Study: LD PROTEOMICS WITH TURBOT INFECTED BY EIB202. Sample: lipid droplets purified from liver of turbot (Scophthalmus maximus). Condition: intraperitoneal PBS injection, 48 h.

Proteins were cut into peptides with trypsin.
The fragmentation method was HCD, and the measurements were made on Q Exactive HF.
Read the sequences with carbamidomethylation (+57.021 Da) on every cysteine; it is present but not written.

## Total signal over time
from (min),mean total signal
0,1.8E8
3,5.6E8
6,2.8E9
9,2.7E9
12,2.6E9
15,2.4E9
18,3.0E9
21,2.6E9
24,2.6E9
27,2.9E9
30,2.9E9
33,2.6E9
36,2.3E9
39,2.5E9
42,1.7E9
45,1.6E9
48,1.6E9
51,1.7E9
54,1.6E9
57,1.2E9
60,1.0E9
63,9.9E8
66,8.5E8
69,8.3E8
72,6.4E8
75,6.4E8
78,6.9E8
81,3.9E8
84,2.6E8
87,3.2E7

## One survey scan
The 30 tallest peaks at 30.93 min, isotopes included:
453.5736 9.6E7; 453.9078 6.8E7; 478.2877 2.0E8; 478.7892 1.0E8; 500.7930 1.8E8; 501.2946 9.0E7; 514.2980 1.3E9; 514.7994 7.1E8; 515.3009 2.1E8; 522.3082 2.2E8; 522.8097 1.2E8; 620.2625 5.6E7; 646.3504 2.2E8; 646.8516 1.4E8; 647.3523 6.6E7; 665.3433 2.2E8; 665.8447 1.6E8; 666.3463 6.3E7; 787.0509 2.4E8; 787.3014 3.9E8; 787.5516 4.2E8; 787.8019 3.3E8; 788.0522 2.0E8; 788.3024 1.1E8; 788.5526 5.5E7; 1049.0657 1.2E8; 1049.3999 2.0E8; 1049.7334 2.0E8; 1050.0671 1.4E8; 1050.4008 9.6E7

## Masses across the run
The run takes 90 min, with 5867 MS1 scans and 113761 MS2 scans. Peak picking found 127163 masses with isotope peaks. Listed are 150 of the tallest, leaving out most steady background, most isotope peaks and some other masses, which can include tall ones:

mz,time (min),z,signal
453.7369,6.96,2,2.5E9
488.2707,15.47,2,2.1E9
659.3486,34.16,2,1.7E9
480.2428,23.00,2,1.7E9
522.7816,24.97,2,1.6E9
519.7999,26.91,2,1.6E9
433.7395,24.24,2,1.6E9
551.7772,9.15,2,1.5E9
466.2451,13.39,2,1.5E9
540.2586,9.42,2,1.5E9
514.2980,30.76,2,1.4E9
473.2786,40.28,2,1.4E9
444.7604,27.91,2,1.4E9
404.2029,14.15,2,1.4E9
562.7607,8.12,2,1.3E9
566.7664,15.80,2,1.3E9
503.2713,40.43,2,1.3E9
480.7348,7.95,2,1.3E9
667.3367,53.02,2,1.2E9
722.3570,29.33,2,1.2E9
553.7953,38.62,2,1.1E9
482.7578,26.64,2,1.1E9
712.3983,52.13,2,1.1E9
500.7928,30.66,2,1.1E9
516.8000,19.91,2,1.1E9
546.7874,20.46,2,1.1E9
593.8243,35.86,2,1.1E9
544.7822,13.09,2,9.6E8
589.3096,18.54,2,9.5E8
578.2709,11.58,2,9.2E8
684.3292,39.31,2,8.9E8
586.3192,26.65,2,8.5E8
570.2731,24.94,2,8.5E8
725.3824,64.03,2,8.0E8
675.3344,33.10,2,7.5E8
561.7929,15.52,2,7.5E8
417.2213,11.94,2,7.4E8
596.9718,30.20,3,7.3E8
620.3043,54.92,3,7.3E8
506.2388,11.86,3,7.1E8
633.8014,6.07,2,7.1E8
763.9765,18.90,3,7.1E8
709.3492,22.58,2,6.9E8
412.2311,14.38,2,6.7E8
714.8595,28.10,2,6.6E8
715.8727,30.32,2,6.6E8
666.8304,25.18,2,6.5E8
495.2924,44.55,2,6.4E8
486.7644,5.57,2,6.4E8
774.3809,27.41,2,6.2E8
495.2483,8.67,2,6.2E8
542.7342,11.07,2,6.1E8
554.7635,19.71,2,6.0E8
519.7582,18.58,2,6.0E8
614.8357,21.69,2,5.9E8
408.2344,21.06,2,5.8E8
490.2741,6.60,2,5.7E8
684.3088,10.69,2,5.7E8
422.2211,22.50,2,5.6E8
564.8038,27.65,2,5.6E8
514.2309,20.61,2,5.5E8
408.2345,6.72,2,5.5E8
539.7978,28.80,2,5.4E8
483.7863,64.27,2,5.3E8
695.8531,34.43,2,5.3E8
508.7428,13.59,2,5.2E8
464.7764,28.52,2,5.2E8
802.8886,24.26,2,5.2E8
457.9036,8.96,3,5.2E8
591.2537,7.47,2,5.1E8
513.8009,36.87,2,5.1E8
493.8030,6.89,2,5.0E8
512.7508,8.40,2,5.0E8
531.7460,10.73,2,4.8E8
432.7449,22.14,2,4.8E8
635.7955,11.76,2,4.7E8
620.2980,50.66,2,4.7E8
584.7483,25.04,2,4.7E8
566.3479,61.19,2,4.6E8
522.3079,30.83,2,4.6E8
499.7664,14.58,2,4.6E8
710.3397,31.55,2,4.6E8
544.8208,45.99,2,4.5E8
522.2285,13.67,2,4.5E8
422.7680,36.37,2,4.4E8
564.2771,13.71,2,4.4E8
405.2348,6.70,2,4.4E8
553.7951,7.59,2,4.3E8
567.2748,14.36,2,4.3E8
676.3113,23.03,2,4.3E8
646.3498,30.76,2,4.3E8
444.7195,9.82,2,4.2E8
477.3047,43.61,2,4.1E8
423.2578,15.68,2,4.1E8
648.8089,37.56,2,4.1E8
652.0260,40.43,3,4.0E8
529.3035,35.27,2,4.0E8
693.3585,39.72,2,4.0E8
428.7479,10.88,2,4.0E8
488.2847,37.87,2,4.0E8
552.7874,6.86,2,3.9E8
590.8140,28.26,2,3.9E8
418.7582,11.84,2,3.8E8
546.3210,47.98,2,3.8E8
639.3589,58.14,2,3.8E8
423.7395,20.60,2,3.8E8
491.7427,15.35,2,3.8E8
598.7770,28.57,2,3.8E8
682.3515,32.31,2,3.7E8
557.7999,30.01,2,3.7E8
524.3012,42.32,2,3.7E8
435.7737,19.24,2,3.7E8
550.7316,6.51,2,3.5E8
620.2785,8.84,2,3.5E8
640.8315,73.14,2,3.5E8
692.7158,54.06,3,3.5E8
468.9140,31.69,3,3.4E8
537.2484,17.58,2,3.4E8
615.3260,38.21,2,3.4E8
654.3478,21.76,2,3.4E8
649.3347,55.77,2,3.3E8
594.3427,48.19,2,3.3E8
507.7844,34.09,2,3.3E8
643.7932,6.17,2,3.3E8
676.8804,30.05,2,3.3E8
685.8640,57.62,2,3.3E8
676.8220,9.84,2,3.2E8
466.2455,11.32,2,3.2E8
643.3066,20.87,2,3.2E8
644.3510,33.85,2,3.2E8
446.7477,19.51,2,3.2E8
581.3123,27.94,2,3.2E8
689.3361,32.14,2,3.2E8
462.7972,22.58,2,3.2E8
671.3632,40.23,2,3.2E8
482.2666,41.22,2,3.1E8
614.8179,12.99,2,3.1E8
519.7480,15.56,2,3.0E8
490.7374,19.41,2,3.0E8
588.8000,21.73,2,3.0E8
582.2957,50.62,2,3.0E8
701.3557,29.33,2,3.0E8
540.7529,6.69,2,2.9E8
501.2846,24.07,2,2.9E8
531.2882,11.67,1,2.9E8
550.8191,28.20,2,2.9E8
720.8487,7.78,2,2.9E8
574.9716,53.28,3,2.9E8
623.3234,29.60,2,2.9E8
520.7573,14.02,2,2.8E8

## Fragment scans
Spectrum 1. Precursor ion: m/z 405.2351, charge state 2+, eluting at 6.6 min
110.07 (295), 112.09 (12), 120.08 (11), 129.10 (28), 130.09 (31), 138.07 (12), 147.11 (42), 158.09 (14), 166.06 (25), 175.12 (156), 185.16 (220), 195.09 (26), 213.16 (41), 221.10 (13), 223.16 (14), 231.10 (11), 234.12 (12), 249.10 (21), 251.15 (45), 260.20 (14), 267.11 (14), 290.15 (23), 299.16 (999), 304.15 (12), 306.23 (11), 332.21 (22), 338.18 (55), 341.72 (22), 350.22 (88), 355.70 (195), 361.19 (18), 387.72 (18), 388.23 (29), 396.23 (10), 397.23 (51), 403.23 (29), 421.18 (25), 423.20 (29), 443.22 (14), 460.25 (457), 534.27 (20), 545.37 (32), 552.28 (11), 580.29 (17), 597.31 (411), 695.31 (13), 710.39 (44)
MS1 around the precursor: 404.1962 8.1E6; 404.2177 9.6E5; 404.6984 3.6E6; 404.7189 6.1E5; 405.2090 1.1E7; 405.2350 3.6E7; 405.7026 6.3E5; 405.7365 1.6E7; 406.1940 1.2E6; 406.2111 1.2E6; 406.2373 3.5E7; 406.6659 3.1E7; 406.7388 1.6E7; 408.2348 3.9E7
First choice: VLHGLDR (99%)
Interpreted peaks: 299.16 -> y5^2+, 460.25 -> y4, 597.31 -> y5, 110.07 -> immonium H, 185.16 -> a2, 355.70 -> y6^2+, 175.12 -> y1, 350.22 -> b3, 251.15 -> int(LH), 710.39 -> y6, 213.16 -> b2, 423.20 -> int(HGLD), 403.23 -> y3, 195.09 -> int(HG), 332.21 -> b3-18, 580.29 -> y5-17, 158.09 -> y1-17, 223.16 -> int(LH-28), 443.22 -> y4-17, 112.09 -> immonium R-17, 396.23 -> p-18^2+

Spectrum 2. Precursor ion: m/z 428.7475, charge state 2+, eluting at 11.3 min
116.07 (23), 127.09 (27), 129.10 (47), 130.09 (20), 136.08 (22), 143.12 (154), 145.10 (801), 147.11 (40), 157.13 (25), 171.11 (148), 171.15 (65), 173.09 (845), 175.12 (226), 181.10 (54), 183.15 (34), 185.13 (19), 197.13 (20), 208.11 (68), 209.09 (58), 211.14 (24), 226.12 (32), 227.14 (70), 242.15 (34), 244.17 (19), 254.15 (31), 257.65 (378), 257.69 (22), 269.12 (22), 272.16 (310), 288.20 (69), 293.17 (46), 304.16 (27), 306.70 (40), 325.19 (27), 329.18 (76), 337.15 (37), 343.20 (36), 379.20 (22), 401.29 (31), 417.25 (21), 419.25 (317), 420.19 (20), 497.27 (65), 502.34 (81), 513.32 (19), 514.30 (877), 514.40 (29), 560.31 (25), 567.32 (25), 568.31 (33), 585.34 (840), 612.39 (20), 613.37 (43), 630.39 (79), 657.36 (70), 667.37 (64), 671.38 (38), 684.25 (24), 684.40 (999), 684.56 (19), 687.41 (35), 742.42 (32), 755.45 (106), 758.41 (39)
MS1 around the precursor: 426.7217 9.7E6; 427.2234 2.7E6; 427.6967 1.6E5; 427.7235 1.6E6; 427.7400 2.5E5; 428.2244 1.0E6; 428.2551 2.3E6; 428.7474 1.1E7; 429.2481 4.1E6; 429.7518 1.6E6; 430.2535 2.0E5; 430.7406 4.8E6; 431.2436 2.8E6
First choice: TAVAPIER (99%)
Interpreted peaks: 684.40 -> y6, 514.30 -> y4, 173.09 -> b2, 585.34 -> y5, 145.10 -> a2, 257.65 -> y4^2+, 272.16 -> b3, 175.12 -> y1, 143.12 -> int(AV-28), 171.11 -> int(AV), 755.45 -> y7, 497.27 -> y4-17, 293.17 -> y5^2+, 343.20 -> b4, 183.15 -> int(PI-28), 242.15 -> int(AVA), 568.31 -> y5-17, 254.15 -> b3-18, 304.16 -> y2, 325.19 -> b4-18, 211.14 -> int(PI), 417.25 -> y3, 244.17 -> a3

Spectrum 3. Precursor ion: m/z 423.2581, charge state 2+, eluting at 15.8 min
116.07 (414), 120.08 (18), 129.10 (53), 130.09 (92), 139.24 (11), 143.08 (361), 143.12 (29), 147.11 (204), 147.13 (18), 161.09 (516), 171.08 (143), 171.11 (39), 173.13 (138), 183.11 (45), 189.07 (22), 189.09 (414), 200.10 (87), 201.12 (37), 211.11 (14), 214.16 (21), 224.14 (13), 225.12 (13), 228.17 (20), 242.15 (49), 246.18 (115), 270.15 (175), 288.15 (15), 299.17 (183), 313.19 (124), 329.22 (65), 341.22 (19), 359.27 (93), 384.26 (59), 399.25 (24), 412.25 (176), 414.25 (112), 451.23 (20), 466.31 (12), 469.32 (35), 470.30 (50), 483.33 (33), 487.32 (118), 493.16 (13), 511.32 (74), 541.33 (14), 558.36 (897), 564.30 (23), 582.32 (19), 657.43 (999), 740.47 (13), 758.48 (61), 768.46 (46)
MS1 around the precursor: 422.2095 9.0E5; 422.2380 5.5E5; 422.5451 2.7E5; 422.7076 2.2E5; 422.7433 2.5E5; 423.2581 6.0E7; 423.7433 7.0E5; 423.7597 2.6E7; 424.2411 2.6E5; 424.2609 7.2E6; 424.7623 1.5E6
First choice: STVAQLVK (99%)
Interpreted peaks: 657.43 -> y6, 558.36 -> y5, 161.09 -> a2, 189.09 -> b2, 147.11 -> y1, 299.17 -> int(VAQ), 412.25 -> int(VAQL), 270.15 -> b3-18, 171.08 -> b2-18, 173.13 -> int(TV-28), 313.19 -> int(AQL), 487.32 -> y4, 246.18 -> y2, 414.25 -> p-18^2+, 359.27 -> y3, 130.09 -> y1-17, 200.10 -> int(AQ), 329.22 -> y6^2+, 758.48 -> y7, 129.10 -> y1-18, 470.30 -> y4-17, 242.15 -> int(QL), 183.11 -> int(TV-18), 171.11 -> int(VA), 201.12 -> int(TV), 469.32 -> y4-18, 143.12 -> int(VA-28), 214.16 -> int(QL-28), 228.17 -> y2-18, 288.15 -> b3, 541.33 -> y5-17, 740.47 -> y7-18

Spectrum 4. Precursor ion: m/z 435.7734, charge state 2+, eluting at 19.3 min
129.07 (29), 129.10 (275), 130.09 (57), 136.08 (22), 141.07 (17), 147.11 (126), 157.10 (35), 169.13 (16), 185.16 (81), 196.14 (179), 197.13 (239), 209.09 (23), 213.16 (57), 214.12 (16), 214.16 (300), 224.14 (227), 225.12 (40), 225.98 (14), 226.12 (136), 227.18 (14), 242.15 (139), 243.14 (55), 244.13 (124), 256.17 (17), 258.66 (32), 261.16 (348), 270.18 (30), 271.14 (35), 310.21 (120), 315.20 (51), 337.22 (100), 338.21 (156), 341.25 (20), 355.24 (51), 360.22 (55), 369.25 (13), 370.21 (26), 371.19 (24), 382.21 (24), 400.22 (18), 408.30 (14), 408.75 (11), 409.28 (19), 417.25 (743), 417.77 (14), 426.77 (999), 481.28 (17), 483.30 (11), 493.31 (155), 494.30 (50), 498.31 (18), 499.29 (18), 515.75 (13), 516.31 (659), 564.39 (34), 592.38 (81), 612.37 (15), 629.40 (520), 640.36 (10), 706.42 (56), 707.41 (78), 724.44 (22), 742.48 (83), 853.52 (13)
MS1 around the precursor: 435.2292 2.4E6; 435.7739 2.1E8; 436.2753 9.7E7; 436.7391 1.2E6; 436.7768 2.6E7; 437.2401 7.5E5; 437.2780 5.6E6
First choice: QLIVGVNK (99%)
Interpreted peaks: 426.77 -> p-18^2+, 417.25 -> y4, 516.31 -> y5, 629.40 -> y6, 261.16 -> y2, 214.16 -> a2, 129.10 -> y1-18, 224.14 -> b2-18, 338.21 -> b3-17, 493.31 -> b5-18, 242.15 -> b2, 147.11 -> y1, 244.13 -> y2-17, 337.22 -> b3-18, 742.48 -> y7, 592.38 -> b6-18, 185.16 -> int(IV-28), 707.41 -> b7-17, 130.09 -> y1-17, 213.16 -> int(IV), 706.42 -> b7-18, 360.22 -> y3, 243.14 -> y2-18, 315.20 -> y6^2+, 355.24 -> b3, 225.12 -> b2-17, 271.14 -> int(GVN), 157.10 -> int(VG), 258.66 -> y5^2+, 270.18 -> int(IVG), 370.21 -> int(VGVN), 724.44 -> b7, 400.22 -> y4-17, 256.17 -> int(VGV), 214.12 -> int(VN), 612.37 -> y6-17, 227.18 -> int(LI), 369.25 -> int(IVGV)

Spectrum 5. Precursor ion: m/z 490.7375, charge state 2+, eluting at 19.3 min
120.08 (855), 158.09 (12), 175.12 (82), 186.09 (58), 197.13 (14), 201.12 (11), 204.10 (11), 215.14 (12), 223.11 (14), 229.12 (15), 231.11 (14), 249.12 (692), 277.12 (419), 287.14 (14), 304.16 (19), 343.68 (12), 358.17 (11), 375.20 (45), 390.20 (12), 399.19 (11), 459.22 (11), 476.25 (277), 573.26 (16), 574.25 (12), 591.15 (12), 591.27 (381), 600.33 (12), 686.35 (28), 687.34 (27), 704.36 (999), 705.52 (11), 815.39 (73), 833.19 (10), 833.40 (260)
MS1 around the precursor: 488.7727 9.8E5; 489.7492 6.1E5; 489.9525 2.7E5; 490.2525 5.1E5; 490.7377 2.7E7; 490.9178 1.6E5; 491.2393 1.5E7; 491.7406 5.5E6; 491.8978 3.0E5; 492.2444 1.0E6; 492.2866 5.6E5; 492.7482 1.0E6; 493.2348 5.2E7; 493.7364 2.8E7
First choice: FELDTAER (99%)
Interpreted peaks: 704.36 -> y6, 120.08 -> immonium F, 249.12 -> a2, 277.12 -> b2, 591.27 -> y5, 476.25 -> y4, 833.40 -> y7, 175.12 -> y1, 815.39 -> y7-18, 375.20 -> y3, 686.35 -> y6-18, 304.16 -> y2, 573.26 -> y5-18, 229.12 -> int(LD), 287.14 -> y2-17, 390.20 -> b3, 158.09 -> y1-17, 343.68 -> y6-18^2+, 574.25 -> y5-17, 358.17 -> y3-17, 201.12 -> int(LD-28), 459.22 -> y4-17

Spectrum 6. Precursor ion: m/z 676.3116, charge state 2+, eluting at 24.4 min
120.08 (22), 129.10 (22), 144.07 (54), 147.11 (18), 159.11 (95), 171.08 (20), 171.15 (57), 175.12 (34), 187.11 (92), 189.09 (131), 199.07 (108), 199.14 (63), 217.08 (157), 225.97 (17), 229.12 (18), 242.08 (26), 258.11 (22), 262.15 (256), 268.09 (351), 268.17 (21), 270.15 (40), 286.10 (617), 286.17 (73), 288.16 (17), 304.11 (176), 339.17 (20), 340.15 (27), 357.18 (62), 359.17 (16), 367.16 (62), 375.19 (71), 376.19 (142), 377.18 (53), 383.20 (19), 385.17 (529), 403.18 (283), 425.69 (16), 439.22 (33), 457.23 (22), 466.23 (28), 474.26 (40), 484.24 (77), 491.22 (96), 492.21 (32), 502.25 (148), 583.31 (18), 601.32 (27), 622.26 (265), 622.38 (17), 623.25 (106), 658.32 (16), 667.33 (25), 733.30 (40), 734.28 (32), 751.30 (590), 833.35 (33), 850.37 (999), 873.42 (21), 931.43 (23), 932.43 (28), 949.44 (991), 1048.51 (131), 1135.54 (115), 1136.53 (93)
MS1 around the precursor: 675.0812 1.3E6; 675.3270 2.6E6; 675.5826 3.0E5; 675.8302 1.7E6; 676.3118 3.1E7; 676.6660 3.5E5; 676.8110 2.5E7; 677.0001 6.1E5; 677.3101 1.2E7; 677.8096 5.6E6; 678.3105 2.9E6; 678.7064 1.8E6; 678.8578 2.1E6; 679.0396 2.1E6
First choice: DTSVVVEMDNSR (99%)
Interpreted peaks: 850.37 -> y7, 949.44 -> y8, 286.10 -> b3-18, 751.30 -> y6, 385.17 -> b4-18, 403.18 -> b4, 622.26 -> y5, 262.15 -> y2, 304.11 -> b3, 217.08 -> b2, 502.25 -> b5, 376.19 -> y3, 1048.51 -> y9, 189.09 -> a2, 1135.54 -> y10, 199.07 -> b2-18, 491.22 -> y4, 159.11 -> int(SV-28), 187.11 -> int(SV), 484.24 -> b5-18, 375.19 -> a4, 199.14 -> int(VV), 171.15 -> int(VV-28), 474.26 -> a5, 270.15 -> int(TSV-18), 733.30 -> y6-18, 175.12 -> y1, 833.35 -> y7-17, 734.28 -> y6-17, 601.32 -> b6, 931.43 -> y8-18, 583.31 -> b6-18, 229.12 -> int(VE), 288.16 -> int(TSV), 359.17 -> y3-17, 425.69 -> y7^2+

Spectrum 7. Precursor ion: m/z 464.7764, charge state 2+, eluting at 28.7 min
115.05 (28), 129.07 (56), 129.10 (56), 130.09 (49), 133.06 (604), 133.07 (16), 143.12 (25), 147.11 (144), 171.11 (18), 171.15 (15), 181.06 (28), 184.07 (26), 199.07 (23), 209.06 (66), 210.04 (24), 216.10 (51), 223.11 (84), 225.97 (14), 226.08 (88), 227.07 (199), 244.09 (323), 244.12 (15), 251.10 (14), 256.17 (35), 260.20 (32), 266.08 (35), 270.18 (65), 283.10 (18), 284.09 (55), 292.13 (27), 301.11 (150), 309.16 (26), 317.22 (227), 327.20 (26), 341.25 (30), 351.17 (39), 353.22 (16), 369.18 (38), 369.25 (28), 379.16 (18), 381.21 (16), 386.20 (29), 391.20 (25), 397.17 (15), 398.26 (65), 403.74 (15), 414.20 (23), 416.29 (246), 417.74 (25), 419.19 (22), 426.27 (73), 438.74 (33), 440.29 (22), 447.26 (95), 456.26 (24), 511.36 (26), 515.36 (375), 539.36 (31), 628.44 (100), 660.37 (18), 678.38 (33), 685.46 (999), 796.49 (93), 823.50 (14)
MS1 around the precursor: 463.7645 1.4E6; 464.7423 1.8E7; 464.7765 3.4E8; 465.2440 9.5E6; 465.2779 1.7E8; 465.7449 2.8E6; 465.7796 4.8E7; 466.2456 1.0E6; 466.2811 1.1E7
First choice: DQGIVVGIK (99%)
Interpreted peaks: 685.46 -> y7, 515.36 -> y5, 244.09 -> b2, 416.29 -> y4, 317.22 -> y3, 227.07 -> b2-17, 301.11 -> b3, 147.11 -> y1, 628.44 -> y6, 796.49 -> y8-17, 226.08 -> b2-18, 270.18 -> int(GIV), 129.10 -> y1-18, 284.09 -> b3-17, 216.10 -> a2, 130.09 -> y1-17, 256.17 -> int(VVG), 260.20 -> y2, 386.20 -> a4, 369.25 -> int(GIVV), 143.12 -> int(GI-28), 456.26 -> p-17^2+, 414.20 -> b4, 283.10 -> b3-18, 171.11 -> int(GI), 397.17 -> b4-17

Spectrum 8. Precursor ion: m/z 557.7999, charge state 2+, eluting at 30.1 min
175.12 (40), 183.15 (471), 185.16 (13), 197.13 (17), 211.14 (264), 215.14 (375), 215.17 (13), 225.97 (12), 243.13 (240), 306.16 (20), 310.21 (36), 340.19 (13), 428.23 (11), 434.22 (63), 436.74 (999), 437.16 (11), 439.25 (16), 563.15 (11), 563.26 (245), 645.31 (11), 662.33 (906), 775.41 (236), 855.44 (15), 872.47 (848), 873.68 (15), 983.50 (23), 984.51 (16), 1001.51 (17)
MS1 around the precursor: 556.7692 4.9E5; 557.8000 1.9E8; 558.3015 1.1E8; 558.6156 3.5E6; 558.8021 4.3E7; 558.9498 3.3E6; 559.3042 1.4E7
First choice: LEPIVEQMR (99%)
Interpreted peaks: 436.74 -> y7^2+, 662.33 -> y5, 872.47 -> y7, 183.15 -> int(PI-28), 215.14 -> a2, 211.14 -> int(PI), 563.26 -> y4, 243.13 -> b2, 775.41 -> y6, 434.22 -> y3, 175.12 -> y1, 310.21 -> int(PIV), 983.50 -> y8-18, 306.16 -> y2, 1001.51 -> y8, 855.44 -> y7-17, 340.19 -> b3, 428.23 -> y7-17^2+

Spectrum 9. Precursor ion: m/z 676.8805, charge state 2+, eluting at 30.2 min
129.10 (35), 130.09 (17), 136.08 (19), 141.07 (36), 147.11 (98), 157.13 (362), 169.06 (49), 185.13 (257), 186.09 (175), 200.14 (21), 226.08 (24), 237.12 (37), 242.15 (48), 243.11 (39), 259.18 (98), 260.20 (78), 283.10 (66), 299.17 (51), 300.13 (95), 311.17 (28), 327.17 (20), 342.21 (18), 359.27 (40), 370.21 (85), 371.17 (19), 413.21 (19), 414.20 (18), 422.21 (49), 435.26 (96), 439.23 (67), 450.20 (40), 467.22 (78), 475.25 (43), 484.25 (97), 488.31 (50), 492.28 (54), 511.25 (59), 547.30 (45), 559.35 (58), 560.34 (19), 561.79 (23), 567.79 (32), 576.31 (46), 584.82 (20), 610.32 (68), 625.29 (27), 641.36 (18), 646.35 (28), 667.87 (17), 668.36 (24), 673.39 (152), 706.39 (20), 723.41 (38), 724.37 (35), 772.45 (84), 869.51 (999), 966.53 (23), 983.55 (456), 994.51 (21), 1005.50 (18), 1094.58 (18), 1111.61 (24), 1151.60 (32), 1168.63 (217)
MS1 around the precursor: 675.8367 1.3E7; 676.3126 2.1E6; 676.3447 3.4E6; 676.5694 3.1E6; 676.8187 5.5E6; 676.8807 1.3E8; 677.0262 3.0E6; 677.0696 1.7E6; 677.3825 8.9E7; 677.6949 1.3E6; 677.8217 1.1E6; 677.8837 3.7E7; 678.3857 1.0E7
First choice: ALGQNPVNAEVLK (99%)
Interpreted peaks: 869.51 -> y8, 983.55 -> y9, 157.13 -> a2, 185.13 -> b2, 1168.63 -> y11, 186.09 -> int(GQ), 673.39 -> y6, 147.11 -> y1, 484.25 -> b5, 435.26 -> y8^2+, 300.13 -> int(GQN), 370.21 -> b4, 772.45 -> y7, 467.22 -> b5-17, 260.20 -> y2, 610.32 -> int(PVNAEV), 439.23 -> int(QNPV), 511.25 -> int(PVNAE), 559.35 -> y5, 492.28 -> y9^2+, 299.17 -> int(LGQ), 488.31 -> y4, 242.15 -> b3, 576.31 -> y11-17^2+, 547.30 -> y10-18^2+, 359.27 -> y3, 243.11 -> int(QN), 129.10 -> y1-18, 1151.60 -> y11-17, 311.17 -> int(NPV), 1111.61 -> y10, 668.36 -> p-17^2+, 966.53 -> y9-17, 584.82 -> y11^2+, 413.21 -> int(LGQN), 414.20 -> int(VNAE), 342.21 -> a4, 1094.58 -> y10-17, 641.36 -> y12^2+, 667.87 -> p-18^2+, 130.09 -> y1-17

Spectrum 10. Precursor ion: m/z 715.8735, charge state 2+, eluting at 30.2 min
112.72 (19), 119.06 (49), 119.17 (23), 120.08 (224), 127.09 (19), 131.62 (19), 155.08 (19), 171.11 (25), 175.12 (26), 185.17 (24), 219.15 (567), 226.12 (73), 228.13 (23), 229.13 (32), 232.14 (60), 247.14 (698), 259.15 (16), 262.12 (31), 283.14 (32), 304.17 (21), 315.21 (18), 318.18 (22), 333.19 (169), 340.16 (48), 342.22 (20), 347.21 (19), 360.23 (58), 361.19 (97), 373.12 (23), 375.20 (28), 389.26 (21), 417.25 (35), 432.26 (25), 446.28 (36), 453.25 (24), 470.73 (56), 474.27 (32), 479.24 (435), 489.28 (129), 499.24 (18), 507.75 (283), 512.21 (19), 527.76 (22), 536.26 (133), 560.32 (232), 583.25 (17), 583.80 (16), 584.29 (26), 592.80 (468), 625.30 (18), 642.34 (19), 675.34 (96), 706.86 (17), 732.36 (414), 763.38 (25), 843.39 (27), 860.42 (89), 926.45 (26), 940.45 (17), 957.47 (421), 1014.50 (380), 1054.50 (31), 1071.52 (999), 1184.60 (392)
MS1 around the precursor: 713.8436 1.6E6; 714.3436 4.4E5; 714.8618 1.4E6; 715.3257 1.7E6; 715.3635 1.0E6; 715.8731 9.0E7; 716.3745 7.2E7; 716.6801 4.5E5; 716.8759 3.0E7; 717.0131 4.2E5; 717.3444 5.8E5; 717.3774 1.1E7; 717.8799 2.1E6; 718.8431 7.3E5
First choice: FVIGGPQGDAGVTGR (99%)
Interpreted peaks: 1071.52 -> y12, 247.14 -> b2, 219.15 -> a2, 592.80 -> y13^2+, 479.24 -> y10^2+, 957.47 -> y10, 732.36 -> y8, 1184.60 -> y13, 1014.50 -> y11, 507.75 -> y11^2+, 560.32 -> y6, 120.08 -> immonium F, 333.19 -> y3, 536.26 -> y12^2+, 489.28 -> y5, 675.34 -> y7, 860.42 -> y9, 226.12 -> int(PQ), 232.14 -> y2, 360.23 -> b3, 470.73 -> y10-17^2+, 340.16 -> int(GGPQ), 446.28 -> a5, 417.25 -> b4, 474.27 -> b5, 283.14 -> int(GPQ), 229.13 -> b2-18, 1054.50 -> y12-17, 843.39 -> y9-17, 584.29 -> y13-17^2+, 175.12 -> y1, 432.26 -> y4, 171.11 -> int(IG), 228.13 -> int(IGG), 389.26 -> a4, 342.22 -> b3-18, 155.08 -> int(GP), 127.09 -> int(GP-28), 642.34 -> y14^2+, 499.24 -> y11-17^2+, 940.45 -> y10-17, 706.86 -> p-18^2+, 583.80 -> y13-18^2+

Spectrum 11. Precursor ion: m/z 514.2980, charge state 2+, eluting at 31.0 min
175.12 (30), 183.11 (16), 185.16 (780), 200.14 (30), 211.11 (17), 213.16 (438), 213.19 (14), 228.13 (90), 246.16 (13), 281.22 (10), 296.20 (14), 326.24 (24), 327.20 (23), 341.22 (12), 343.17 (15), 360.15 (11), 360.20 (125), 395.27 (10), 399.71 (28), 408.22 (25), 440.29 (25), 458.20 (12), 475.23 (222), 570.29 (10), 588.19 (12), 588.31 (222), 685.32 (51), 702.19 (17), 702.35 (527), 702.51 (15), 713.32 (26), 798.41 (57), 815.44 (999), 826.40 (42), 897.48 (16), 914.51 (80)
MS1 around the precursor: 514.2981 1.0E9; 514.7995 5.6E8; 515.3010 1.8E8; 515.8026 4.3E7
First choice: LVLNIDNAR (99%)
Interpreted peaks: 815.44 -> y7, 185.16 -> a2, 702.35 -> y6, 213.16 -> b2, 588.31 -> y5, 475.23 -> y4, 360.20 -> y3, 228.13 -> int(LN), 914.51 -> y8, 798.41 -> y7-17, 685.32 -> y6-17, 175.12 -> y1, 200.14 -> int(LN-28), 399.71 -> y7-17^2+, 440.29 -> b4, 408.22 -> y7^2+, 326.24 -> b3, 327.20 -> int(VLN), 897.48 -> y8-17, 343.17 -> y3-17, 246.16 -> y2, 341.22 -> int(LNI), 458.20 -> y4-17

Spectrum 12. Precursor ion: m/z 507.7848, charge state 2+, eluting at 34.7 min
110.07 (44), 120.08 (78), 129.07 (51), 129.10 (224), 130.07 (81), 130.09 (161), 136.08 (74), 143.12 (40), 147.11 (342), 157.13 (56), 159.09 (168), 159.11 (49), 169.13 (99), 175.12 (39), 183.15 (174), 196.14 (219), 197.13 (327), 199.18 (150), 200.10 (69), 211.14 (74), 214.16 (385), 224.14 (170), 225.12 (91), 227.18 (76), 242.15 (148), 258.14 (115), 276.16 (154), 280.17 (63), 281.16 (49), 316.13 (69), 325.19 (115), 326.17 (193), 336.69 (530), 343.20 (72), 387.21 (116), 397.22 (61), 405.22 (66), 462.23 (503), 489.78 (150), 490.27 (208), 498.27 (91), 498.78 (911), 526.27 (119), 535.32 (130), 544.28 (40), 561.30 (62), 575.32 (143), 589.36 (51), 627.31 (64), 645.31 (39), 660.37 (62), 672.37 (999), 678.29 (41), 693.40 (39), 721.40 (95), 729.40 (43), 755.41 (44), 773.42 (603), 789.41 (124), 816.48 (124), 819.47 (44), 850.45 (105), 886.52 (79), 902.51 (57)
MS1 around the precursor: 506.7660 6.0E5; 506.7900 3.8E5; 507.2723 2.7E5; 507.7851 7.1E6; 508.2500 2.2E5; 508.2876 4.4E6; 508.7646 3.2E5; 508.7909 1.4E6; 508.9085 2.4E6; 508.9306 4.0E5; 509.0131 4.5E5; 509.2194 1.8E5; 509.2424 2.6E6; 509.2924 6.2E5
First choice: QLTPIWEK (99%)
Interpreted peaks: 672.37 -> y5, 498.78 -> p-18^2+, 773.42 -> y6, 336.69 -> y5^2+, 462.23 -> y3, 214.16 -> a2, 147.11 -> y1, 129.10 -> y1-18, 326.17 -> b3-17, 183.15 -> int(PI-28), 224.14 -> b2-18, 159.09 -> immonium W, 130.09 -> y1-17, 276.16 -> y2, 242.15 -> b2, 575.32 -> y4, 535.32 -> b5-18, 526.27 -> int(PIWE), 387.21 -> y6^2+, 325.19 -> b3-18, 258.14 -> y2-18, 850.45 -> b7-18, 721.40 -> b6-18, 498.27 -> int(TPIW), 225.12 -> b2-17, 211.14 -> int(PI), 343.20 -> b3, 316.13 -> int(WE), 397.22 -> int(PIW), 755.41 -> y6-18

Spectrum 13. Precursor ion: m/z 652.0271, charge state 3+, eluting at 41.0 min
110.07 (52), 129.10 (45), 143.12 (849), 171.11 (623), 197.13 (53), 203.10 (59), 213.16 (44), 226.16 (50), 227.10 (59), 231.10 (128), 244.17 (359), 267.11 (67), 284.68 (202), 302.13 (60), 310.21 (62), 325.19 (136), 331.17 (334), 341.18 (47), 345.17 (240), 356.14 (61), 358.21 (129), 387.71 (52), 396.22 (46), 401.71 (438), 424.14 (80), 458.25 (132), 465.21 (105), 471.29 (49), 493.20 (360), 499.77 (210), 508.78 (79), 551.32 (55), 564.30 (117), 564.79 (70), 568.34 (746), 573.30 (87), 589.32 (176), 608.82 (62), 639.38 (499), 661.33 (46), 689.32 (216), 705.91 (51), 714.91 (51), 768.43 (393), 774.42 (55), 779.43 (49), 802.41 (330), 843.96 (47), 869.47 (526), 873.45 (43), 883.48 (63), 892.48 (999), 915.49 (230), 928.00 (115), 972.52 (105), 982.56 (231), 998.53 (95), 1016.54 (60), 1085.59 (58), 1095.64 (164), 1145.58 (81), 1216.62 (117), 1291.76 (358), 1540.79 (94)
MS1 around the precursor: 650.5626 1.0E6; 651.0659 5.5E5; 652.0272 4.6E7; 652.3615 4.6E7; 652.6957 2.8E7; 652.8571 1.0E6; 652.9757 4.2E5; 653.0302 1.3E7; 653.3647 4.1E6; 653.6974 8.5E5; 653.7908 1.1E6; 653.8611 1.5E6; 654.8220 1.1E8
First choice: VAPEEHPVLLTEAPLNPK (99%)
Interpreted peaks: 892.48 -> y16^2+, 143.12 -> a2, 568.34 -> y5, 171.11 -> b2, 869.47 -> y8, 639.38 -> y6, 768.43 -> y7, 493.20 -> int(PEEH), 244.17 -> y2, 1291.76 -> y12, 982.56 -> y9, 689.32 -> int(PEEHPV), 284.68 -> y5^2+, 1095.64 -> y10, 325.19 -> int(PLN), 358.21 -> y3, 231.10 -> int(TE), 928.00 -> y17^2+, 972.52 -> b9, 267.11 -> int(EH), 883.48 -> y16-18^2+, 310.21 -> int(PVL), 356.14 -> int(PEE), 302.13 -> int(TEA), 203.10 -> int(TE-28), 227.10 -> int(PE), 1085.59 -> b10, 551.32 -> y5-17, 197.13 -> int(PV), 110.07 -> immonium H, 705.91 -> y13-18^2+, 714.91 -> y13^2+, 226.16 -> y2-18, 779.43 -> y14^2+, 471.29 -> y4, 341.18 -> y3-17, 843.96 -> y15^2+, 396.22 -> int(APLN), 129.10 -> y1-18, 213.16 -> int(VL)

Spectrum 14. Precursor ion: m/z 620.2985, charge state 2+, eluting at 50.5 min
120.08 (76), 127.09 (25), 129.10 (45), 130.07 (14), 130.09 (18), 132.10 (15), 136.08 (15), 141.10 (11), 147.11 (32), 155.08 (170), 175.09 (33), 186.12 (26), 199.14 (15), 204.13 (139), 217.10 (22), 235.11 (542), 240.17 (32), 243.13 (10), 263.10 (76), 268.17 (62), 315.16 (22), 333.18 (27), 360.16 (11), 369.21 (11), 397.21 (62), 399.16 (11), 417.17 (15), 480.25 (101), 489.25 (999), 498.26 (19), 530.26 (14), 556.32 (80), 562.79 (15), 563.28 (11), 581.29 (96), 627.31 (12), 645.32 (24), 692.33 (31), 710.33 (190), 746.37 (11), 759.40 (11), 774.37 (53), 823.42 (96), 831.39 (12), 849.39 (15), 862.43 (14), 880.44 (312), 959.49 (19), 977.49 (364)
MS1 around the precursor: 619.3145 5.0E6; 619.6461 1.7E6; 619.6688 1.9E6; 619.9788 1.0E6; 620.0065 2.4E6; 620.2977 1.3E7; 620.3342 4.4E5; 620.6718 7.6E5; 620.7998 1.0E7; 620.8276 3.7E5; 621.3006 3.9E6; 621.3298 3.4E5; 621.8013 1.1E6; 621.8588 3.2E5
First choice: DFPGIETFEGK (99%)
Interpreted peaks: 489.25 -> y9^2+, 235.11 -> a2, 977.49 -> y9, 880.44 -> y8, 710.33 -> y6, 155.08 -> int(PG), 204.13 -> y2, 480.25 -> y4, 581.29 -> y5, 823.42 -> y7, 263.10 -> b2, 120.08 -> immonium F, 268.17 -> int(PGI), 397.21 -> int(PGIE), 129.10 -> y1-18, 147.11 -> y1, 692.33 -> y6-18, 333.18 -> y3, 186.12 -> y2-18, 127.09 -> int(PG-28), 645.32 -> int(PGIETF), 315.16 -> y3-18, 959.49 -> y9-18, 498.26 -> int(PGIET), 130.09 -> y1-17, 562.79 -> y10^2+, 417.17 -> b4, 862.43 -> y8-18, 530.26 -> b5, 399.16 -> b4-18, 360.16 -> b3, 563.28 -> y5-18, 243.13 -> int(IE)

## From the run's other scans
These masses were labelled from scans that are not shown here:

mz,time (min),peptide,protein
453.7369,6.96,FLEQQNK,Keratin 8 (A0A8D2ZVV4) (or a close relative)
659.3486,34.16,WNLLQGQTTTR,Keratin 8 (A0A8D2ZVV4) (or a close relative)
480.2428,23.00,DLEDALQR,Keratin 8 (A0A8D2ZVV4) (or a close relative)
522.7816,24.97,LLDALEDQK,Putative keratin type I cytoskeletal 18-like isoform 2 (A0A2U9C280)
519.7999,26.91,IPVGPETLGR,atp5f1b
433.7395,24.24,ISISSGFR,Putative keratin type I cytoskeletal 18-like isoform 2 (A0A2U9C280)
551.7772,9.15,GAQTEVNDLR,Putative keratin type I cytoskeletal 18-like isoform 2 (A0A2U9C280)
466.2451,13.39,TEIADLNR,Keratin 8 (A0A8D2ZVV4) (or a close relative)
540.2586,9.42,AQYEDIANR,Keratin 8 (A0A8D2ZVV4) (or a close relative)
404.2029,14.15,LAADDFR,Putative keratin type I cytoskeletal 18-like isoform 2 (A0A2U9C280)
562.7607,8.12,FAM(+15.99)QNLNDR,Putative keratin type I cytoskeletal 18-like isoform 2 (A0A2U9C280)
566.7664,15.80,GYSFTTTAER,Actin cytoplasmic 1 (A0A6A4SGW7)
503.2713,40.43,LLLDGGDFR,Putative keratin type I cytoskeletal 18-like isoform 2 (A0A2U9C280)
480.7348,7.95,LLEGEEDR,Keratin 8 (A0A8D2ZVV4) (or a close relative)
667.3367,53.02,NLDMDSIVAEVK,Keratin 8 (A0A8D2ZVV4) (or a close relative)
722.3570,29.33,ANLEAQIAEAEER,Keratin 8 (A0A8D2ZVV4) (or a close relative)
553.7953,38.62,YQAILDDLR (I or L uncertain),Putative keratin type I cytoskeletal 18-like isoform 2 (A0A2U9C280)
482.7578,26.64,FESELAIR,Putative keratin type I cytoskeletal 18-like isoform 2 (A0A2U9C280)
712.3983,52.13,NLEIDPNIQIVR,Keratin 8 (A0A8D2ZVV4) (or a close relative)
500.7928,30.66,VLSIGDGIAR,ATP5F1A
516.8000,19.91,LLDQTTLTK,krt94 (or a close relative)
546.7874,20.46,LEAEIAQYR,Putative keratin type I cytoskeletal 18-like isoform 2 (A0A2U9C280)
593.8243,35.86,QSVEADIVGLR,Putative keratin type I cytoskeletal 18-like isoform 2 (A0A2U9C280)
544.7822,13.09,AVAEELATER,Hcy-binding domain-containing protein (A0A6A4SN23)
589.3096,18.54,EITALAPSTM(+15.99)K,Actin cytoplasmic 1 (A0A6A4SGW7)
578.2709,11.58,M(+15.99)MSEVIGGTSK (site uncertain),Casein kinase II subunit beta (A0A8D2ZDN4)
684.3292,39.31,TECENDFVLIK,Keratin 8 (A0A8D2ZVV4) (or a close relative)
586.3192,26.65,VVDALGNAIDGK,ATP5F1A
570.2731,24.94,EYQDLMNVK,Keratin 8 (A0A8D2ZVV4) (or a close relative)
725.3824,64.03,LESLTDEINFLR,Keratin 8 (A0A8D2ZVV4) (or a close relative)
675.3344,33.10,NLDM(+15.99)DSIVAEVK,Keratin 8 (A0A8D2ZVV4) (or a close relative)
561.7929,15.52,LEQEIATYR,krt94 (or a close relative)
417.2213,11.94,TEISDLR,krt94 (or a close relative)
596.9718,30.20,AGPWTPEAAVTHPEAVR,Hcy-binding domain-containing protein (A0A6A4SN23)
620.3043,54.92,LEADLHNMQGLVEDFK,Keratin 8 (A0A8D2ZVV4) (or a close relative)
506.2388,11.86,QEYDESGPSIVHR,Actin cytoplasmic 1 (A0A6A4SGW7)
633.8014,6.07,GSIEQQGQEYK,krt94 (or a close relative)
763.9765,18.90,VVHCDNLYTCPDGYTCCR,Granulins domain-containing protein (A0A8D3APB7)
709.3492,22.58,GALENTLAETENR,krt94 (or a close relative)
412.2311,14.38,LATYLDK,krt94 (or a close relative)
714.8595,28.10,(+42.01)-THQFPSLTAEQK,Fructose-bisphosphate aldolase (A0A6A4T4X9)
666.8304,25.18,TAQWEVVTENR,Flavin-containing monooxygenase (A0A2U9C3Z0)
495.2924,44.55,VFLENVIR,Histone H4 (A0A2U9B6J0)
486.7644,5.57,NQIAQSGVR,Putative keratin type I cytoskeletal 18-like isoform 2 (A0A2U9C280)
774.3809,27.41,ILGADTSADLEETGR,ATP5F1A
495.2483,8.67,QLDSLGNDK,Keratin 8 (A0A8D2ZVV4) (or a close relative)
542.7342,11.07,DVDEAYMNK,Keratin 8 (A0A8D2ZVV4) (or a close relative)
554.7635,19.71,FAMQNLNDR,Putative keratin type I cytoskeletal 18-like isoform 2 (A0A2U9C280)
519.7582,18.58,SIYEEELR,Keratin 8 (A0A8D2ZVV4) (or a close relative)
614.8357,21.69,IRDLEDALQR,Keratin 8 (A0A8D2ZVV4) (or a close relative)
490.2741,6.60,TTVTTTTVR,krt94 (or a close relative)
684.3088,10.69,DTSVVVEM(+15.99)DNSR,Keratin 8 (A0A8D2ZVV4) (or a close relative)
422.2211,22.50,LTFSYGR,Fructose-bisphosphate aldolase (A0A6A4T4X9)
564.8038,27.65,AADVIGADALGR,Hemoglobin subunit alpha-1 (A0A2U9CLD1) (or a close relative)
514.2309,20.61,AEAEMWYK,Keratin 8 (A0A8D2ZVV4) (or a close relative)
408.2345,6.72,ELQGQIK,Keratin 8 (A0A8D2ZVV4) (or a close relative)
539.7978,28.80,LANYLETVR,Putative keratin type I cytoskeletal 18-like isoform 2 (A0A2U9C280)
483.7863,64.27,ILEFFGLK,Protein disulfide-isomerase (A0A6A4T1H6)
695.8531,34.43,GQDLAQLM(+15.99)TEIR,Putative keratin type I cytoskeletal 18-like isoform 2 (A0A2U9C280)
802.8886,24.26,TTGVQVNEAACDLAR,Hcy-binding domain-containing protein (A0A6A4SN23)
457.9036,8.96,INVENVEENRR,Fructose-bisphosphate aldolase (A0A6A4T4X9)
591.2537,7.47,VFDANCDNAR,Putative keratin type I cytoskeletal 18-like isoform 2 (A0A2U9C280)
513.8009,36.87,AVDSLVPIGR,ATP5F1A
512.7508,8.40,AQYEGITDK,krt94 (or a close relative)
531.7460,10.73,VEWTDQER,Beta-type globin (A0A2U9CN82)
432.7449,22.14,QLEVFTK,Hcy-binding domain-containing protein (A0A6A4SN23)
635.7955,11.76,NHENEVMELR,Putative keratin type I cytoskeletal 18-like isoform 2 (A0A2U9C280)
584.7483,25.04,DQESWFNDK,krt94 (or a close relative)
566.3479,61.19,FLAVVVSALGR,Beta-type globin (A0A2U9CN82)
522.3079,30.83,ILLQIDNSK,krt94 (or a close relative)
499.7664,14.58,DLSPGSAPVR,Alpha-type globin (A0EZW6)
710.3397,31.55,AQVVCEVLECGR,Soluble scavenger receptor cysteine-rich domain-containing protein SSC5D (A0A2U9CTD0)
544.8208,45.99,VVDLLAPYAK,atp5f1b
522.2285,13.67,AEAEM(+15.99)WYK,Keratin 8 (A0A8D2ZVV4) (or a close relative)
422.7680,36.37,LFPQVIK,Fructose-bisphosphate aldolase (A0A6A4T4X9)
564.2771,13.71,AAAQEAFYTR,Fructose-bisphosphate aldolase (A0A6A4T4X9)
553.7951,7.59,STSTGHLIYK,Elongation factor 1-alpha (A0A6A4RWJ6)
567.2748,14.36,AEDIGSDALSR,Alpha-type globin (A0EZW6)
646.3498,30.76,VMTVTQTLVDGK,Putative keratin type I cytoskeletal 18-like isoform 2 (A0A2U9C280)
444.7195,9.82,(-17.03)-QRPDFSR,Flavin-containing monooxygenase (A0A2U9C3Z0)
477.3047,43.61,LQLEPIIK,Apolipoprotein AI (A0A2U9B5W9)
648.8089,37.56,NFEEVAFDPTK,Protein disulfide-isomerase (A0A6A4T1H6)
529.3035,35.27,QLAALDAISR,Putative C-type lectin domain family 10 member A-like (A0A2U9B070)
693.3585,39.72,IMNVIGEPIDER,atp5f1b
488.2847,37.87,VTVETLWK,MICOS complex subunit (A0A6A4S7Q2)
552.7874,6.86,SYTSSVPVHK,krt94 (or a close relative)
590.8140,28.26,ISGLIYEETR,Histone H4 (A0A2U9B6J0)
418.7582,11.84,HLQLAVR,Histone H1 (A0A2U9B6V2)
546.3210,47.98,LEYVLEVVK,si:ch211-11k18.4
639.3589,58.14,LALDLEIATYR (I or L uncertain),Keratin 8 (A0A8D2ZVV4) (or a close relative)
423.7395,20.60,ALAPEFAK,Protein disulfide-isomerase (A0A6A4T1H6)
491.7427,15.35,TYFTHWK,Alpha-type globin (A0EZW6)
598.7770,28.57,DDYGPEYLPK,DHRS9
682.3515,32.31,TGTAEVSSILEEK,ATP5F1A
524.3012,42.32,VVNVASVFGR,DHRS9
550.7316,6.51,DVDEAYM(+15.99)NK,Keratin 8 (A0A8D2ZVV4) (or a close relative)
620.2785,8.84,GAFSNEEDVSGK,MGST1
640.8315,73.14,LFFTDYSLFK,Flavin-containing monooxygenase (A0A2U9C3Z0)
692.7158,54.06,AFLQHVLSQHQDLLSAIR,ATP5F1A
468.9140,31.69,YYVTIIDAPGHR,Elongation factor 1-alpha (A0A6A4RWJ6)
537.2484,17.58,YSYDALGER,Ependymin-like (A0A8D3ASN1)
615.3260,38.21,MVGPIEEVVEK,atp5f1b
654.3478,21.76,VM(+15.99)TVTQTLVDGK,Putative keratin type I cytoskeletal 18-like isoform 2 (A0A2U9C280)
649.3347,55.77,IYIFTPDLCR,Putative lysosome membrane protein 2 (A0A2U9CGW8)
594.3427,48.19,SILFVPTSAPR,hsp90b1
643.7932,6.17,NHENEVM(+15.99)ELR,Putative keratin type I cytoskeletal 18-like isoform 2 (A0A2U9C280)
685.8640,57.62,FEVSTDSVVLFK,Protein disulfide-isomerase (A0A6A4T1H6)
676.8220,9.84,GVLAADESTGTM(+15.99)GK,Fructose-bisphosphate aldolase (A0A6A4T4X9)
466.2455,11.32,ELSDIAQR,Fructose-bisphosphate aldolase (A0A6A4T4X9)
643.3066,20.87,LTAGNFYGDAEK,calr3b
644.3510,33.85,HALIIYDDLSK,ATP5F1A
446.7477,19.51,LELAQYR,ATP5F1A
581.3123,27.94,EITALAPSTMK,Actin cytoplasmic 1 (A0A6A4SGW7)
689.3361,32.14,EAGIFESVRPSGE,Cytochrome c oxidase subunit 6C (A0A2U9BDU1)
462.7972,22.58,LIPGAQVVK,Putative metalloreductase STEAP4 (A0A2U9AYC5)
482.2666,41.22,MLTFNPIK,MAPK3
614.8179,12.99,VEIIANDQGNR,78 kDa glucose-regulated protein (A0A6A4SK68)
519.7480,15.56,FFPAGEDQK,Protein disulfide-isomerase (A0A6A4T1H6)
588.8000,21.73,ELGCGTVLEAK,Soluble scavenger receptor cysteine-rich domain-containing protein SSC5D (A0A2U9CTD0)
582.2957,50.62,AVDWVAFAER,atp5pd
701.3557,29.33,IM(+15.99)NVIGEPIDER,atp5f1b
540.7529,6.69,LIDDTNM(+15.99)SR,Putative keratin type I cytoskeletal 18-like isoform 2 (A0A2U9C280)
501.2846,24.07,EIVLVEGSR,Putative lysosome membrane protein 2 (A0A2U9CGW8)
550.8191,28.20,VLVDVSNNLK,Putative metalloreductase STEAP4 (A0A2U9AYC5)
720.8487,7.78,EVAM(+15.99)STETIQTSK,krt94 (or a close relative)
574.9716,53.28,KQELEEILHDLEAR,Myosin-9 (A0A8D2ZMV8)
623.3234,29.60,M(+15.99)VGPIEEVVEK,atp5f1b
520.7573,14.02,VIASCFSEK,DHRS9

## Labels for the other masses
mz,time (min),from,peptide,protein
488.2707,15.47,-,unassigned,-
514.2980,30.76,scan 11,LVLNIDNAR,Putative keratin type I cytoskeletal 18-like isoform 2 (A0A2U9C280)
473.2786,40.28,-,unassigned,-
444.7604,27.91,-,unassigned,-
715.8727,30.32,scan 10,FVIGGPQGDAGVTGR,mat1a
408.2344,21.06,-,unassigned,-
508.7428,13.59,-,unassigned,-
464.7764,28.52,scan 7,DQGIVVGIK,Fructose-bisphosphate aldolase (A0A6A4T4X9)
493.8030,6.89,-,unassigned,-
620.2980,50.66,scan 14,DFPGIETFEGK,Flavin-containing monooxygenase (A0A2U9C3Z0)
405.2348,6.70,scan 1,VLHGLDR,Beta-type globin (A0A2U9CN82)
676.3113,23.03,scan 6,DTSVVVEMDNSR,Keratin 8 (A0A8D2ZVV4) (or a close relative)
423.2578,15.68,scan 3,STVAQLVK,ATP5F1A
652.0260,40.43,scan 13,VAPEEHPVLLTEAPLNPK,Actin cytoplasmic 1 (A0A6A4SGW7)
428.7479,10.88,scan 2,TAVAPIER,si:dkey-251i10.1
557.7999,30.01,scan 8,LEPIVEQMR,Apolipoprotein AI (A0A2U9B5W9)
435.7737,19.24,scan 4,QLIVGVNK,Elongation factor 1-alpha (A0A6A4RWJ6)
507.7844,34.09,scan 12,QLTPIWEK,Protein disulfide-isomerase (A0A6A4T1H6)
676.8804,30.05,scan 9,ALGQNPVNAEVLK,Putative myosin light polypeptide 6-like (A0A2U9C0Z9)
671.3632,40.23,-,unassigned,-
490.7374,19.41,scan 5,FELDTAER,Dolichyl-diphosphooligosaccharide--protein glycosyltransferase subunit 2 (A0A6A4SPZ3)
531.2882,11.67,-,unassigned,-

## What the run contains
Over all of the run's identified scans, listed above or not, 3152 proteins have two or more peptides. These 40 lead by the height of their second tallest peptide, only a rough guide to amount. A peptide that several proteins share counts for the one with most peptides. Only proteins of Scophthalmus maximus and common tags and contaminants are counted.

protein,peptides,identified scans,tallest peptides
"Keratin 8 (LOC118316376, A0A8D2ZVV4)",101,1224,2.5E9 1.7E9 1.7E9
"Putative keratin type I cytoskeletal 18-like isoform 2 (SMAX5B_002699, A0A2U9C280)",76,811,1.6E9 1.6E9 1.5E9
"Actin cytoplasmic 1 (F2P81_014737, A0A6A4SGW7)",89,435,1.3E9 1.2E9 1.0E9
"ATP synthase subunit alpha (ATP5F1A, A0A2U9CG62)",65,407,1.1E9 8.5E8 6.2E8
"Keratin 93 (krt94, A0A6A4SY98)",81,423,1.1E9 7.5E8 7.4E8
"Hcy-binding domain-containing protein (F2P81_014125, A0A6A4SN23)",105,387,9.6E8 7.3E8 5.2E8
"ATP synthase subunit beta (atp5f1b, A0A8D3C1A9)",85,529,1.6E9 6.8E8 4.7E8
"Fructose-bisphosphate aldolase (F2P81_007623, A0A6A4T4X9)",50,205,6.6E8 5.6E8 5.2E8
"Flavin-containing monooxygenase (SMAX5B_017607, A0A2U9C3Z0)",83,389,6.5E8 4.7E8 4.2E8
"Beta-type globin (SMAX5B_020227, A0A2U9CN82)",40,320,4.8E8 4.6E8 4.4E8
"Alpha-type globin (SMAX5B_020868, A0EZW6)",18,51,4.6E8 4.3E8 3.8E8
"Protein disulfide-isomerase (F2P81_010754, A0A6A4T1H6)",45,289,5.3E8 4.1E8 3.8E8
"ADP/ATP translocase (si:dkey-251i10.1, A0A2U9B8D8)",31,114,4.1E8 4.0E8 2.5E8
"Histone H4 (LOC118287617, A0A2U9B6J0)",10,42,6.4E8 3.9E8 1.6E8
"Elongation factor 1-alpha (F2P81_023080, A0A6A4RWJ6)",45,301,4.3E8 3.7E8 3.4E8
"Dehydrogenase/reductase 9 (DHRS9, A0A2U9AVC4)",34,163,3.8E8 3.7E8 2.8E8
"Apolipoprotein AI (F2P81_017461, A0A2U9B5W9)",27,109,4.1E8 3.7E8 1.7E8
"Histone H1 (SMAX5B_012257, A0A2U9B6V2)",23,90,3.8E8 3.3E8 1.8E8
"Endoplasmin (hsp90b1, A0A2U9BVA6)",61,311,3.3E8 3.1E8 2.4E8
"Soluble scavenger receptor cysteine-rich domain-containing protein SSC5D (SMAX5B_008157, A0A2U9CTD0)",90,529,4.6E8 3.0E8 2.1E8
"Putative lysosome membrane protein 2 (SMAX5B_013777, A0A2U9CGW8)",41,145,3.3E8 2.9E8 2.4E8
"Putative metalloreductase STEAP4 (SMAX5B_011760, A0A2U9AYC5)",30,85,3.2E8 2.9E8 2.0E8
"Protein disulfide-isomerase (pdia3, A0A8D3C3A5)",54,215,2.7E8 2.7E8 2.4E8
"Putative C-type lectin domain family 10 member A-like (SMAX5B_004486, A0A2U9B070)",31,161,4.0E8 2.7E8 2.2E8
"Calreticulin (calr3b, A0A8D3C1W1)",40,182,3.2E8 2.6E8 2.1E8
"Fatty acid-binding protein, liver-type (fabp10a, A0A2U9AX53)",12,59,2.8E8 2.6E8 2.1E8
"glutamate dehydrogenase [NAD(P)(+)] (glud1b, A0A8D2ZUY6)",60,219,2.7E8 2.5E8 2.0E8
"Dolichyl-diphosphooligosaccharide--protein glycosyltransferase subunit 1 (rpn1, A0A8D3D635)",60,236,2.6E8 2.4E8 1.9E8
"Granulins domain-containing protein (LOC118292178, A0A8D3APB7)",32,118,7.1E8 2.4E8 1.5E8
"Putative myosin light polypeptide 6-like (SMAX5B_014436, A0A2U9C0Z9)",16,92,3.3E8 2.3E8 1.4E8
"ATP synthase subunit d, mitochondrial (atp5pd, A0A8D2ZG22)",14,67,3.0E8 2.3E8 1.2E8
"Myosin-9 (LOC118288546, A0A8D2ZMV8)",171,485,2.9E8 2.2E8 2.0E8
"S-adenosylmethionine synthase (mat1a, A0A2U9CGH2)",48,222,6.6E8 2.2E8 1.8E8
"Dolichyl-diphosphooligosaccharide--protein glycosyltransferase subunit 2 (F2P81_013115, A0A6A4SPZ3)",39,108,3.0E8 2.2E8 1.3E8
"Apolipoprotein A-II (apoa2, A0A8D3A066)",17,102,2.3E8 2.2E8 1.3E8
"78 kDa glucose-regulated protein (F2P81_016076, A0A6A4SK68)",43,187,3.1E8 2.1E8 2.1E8
"Histone H1 (SMAX5B_003004, A0A2U9CED1)",8,21,2.4E8 2.1E8 4.6E7
"Fibrinogen beta chain (F2P81_018044, A0A6A4S8Q9)",33,130,2.4E8 1.9E8 1.8E8
"Protein kinase domain-containing protein (F2P81_001827, A0A6A4TLH4)",42,107,2.5E8 1.9E8 8.3E7
"EF-hand domain-containing protein (F2P81_021812, A0A6A4S171)",20,74,2.6E8 1.9E8 1.2E8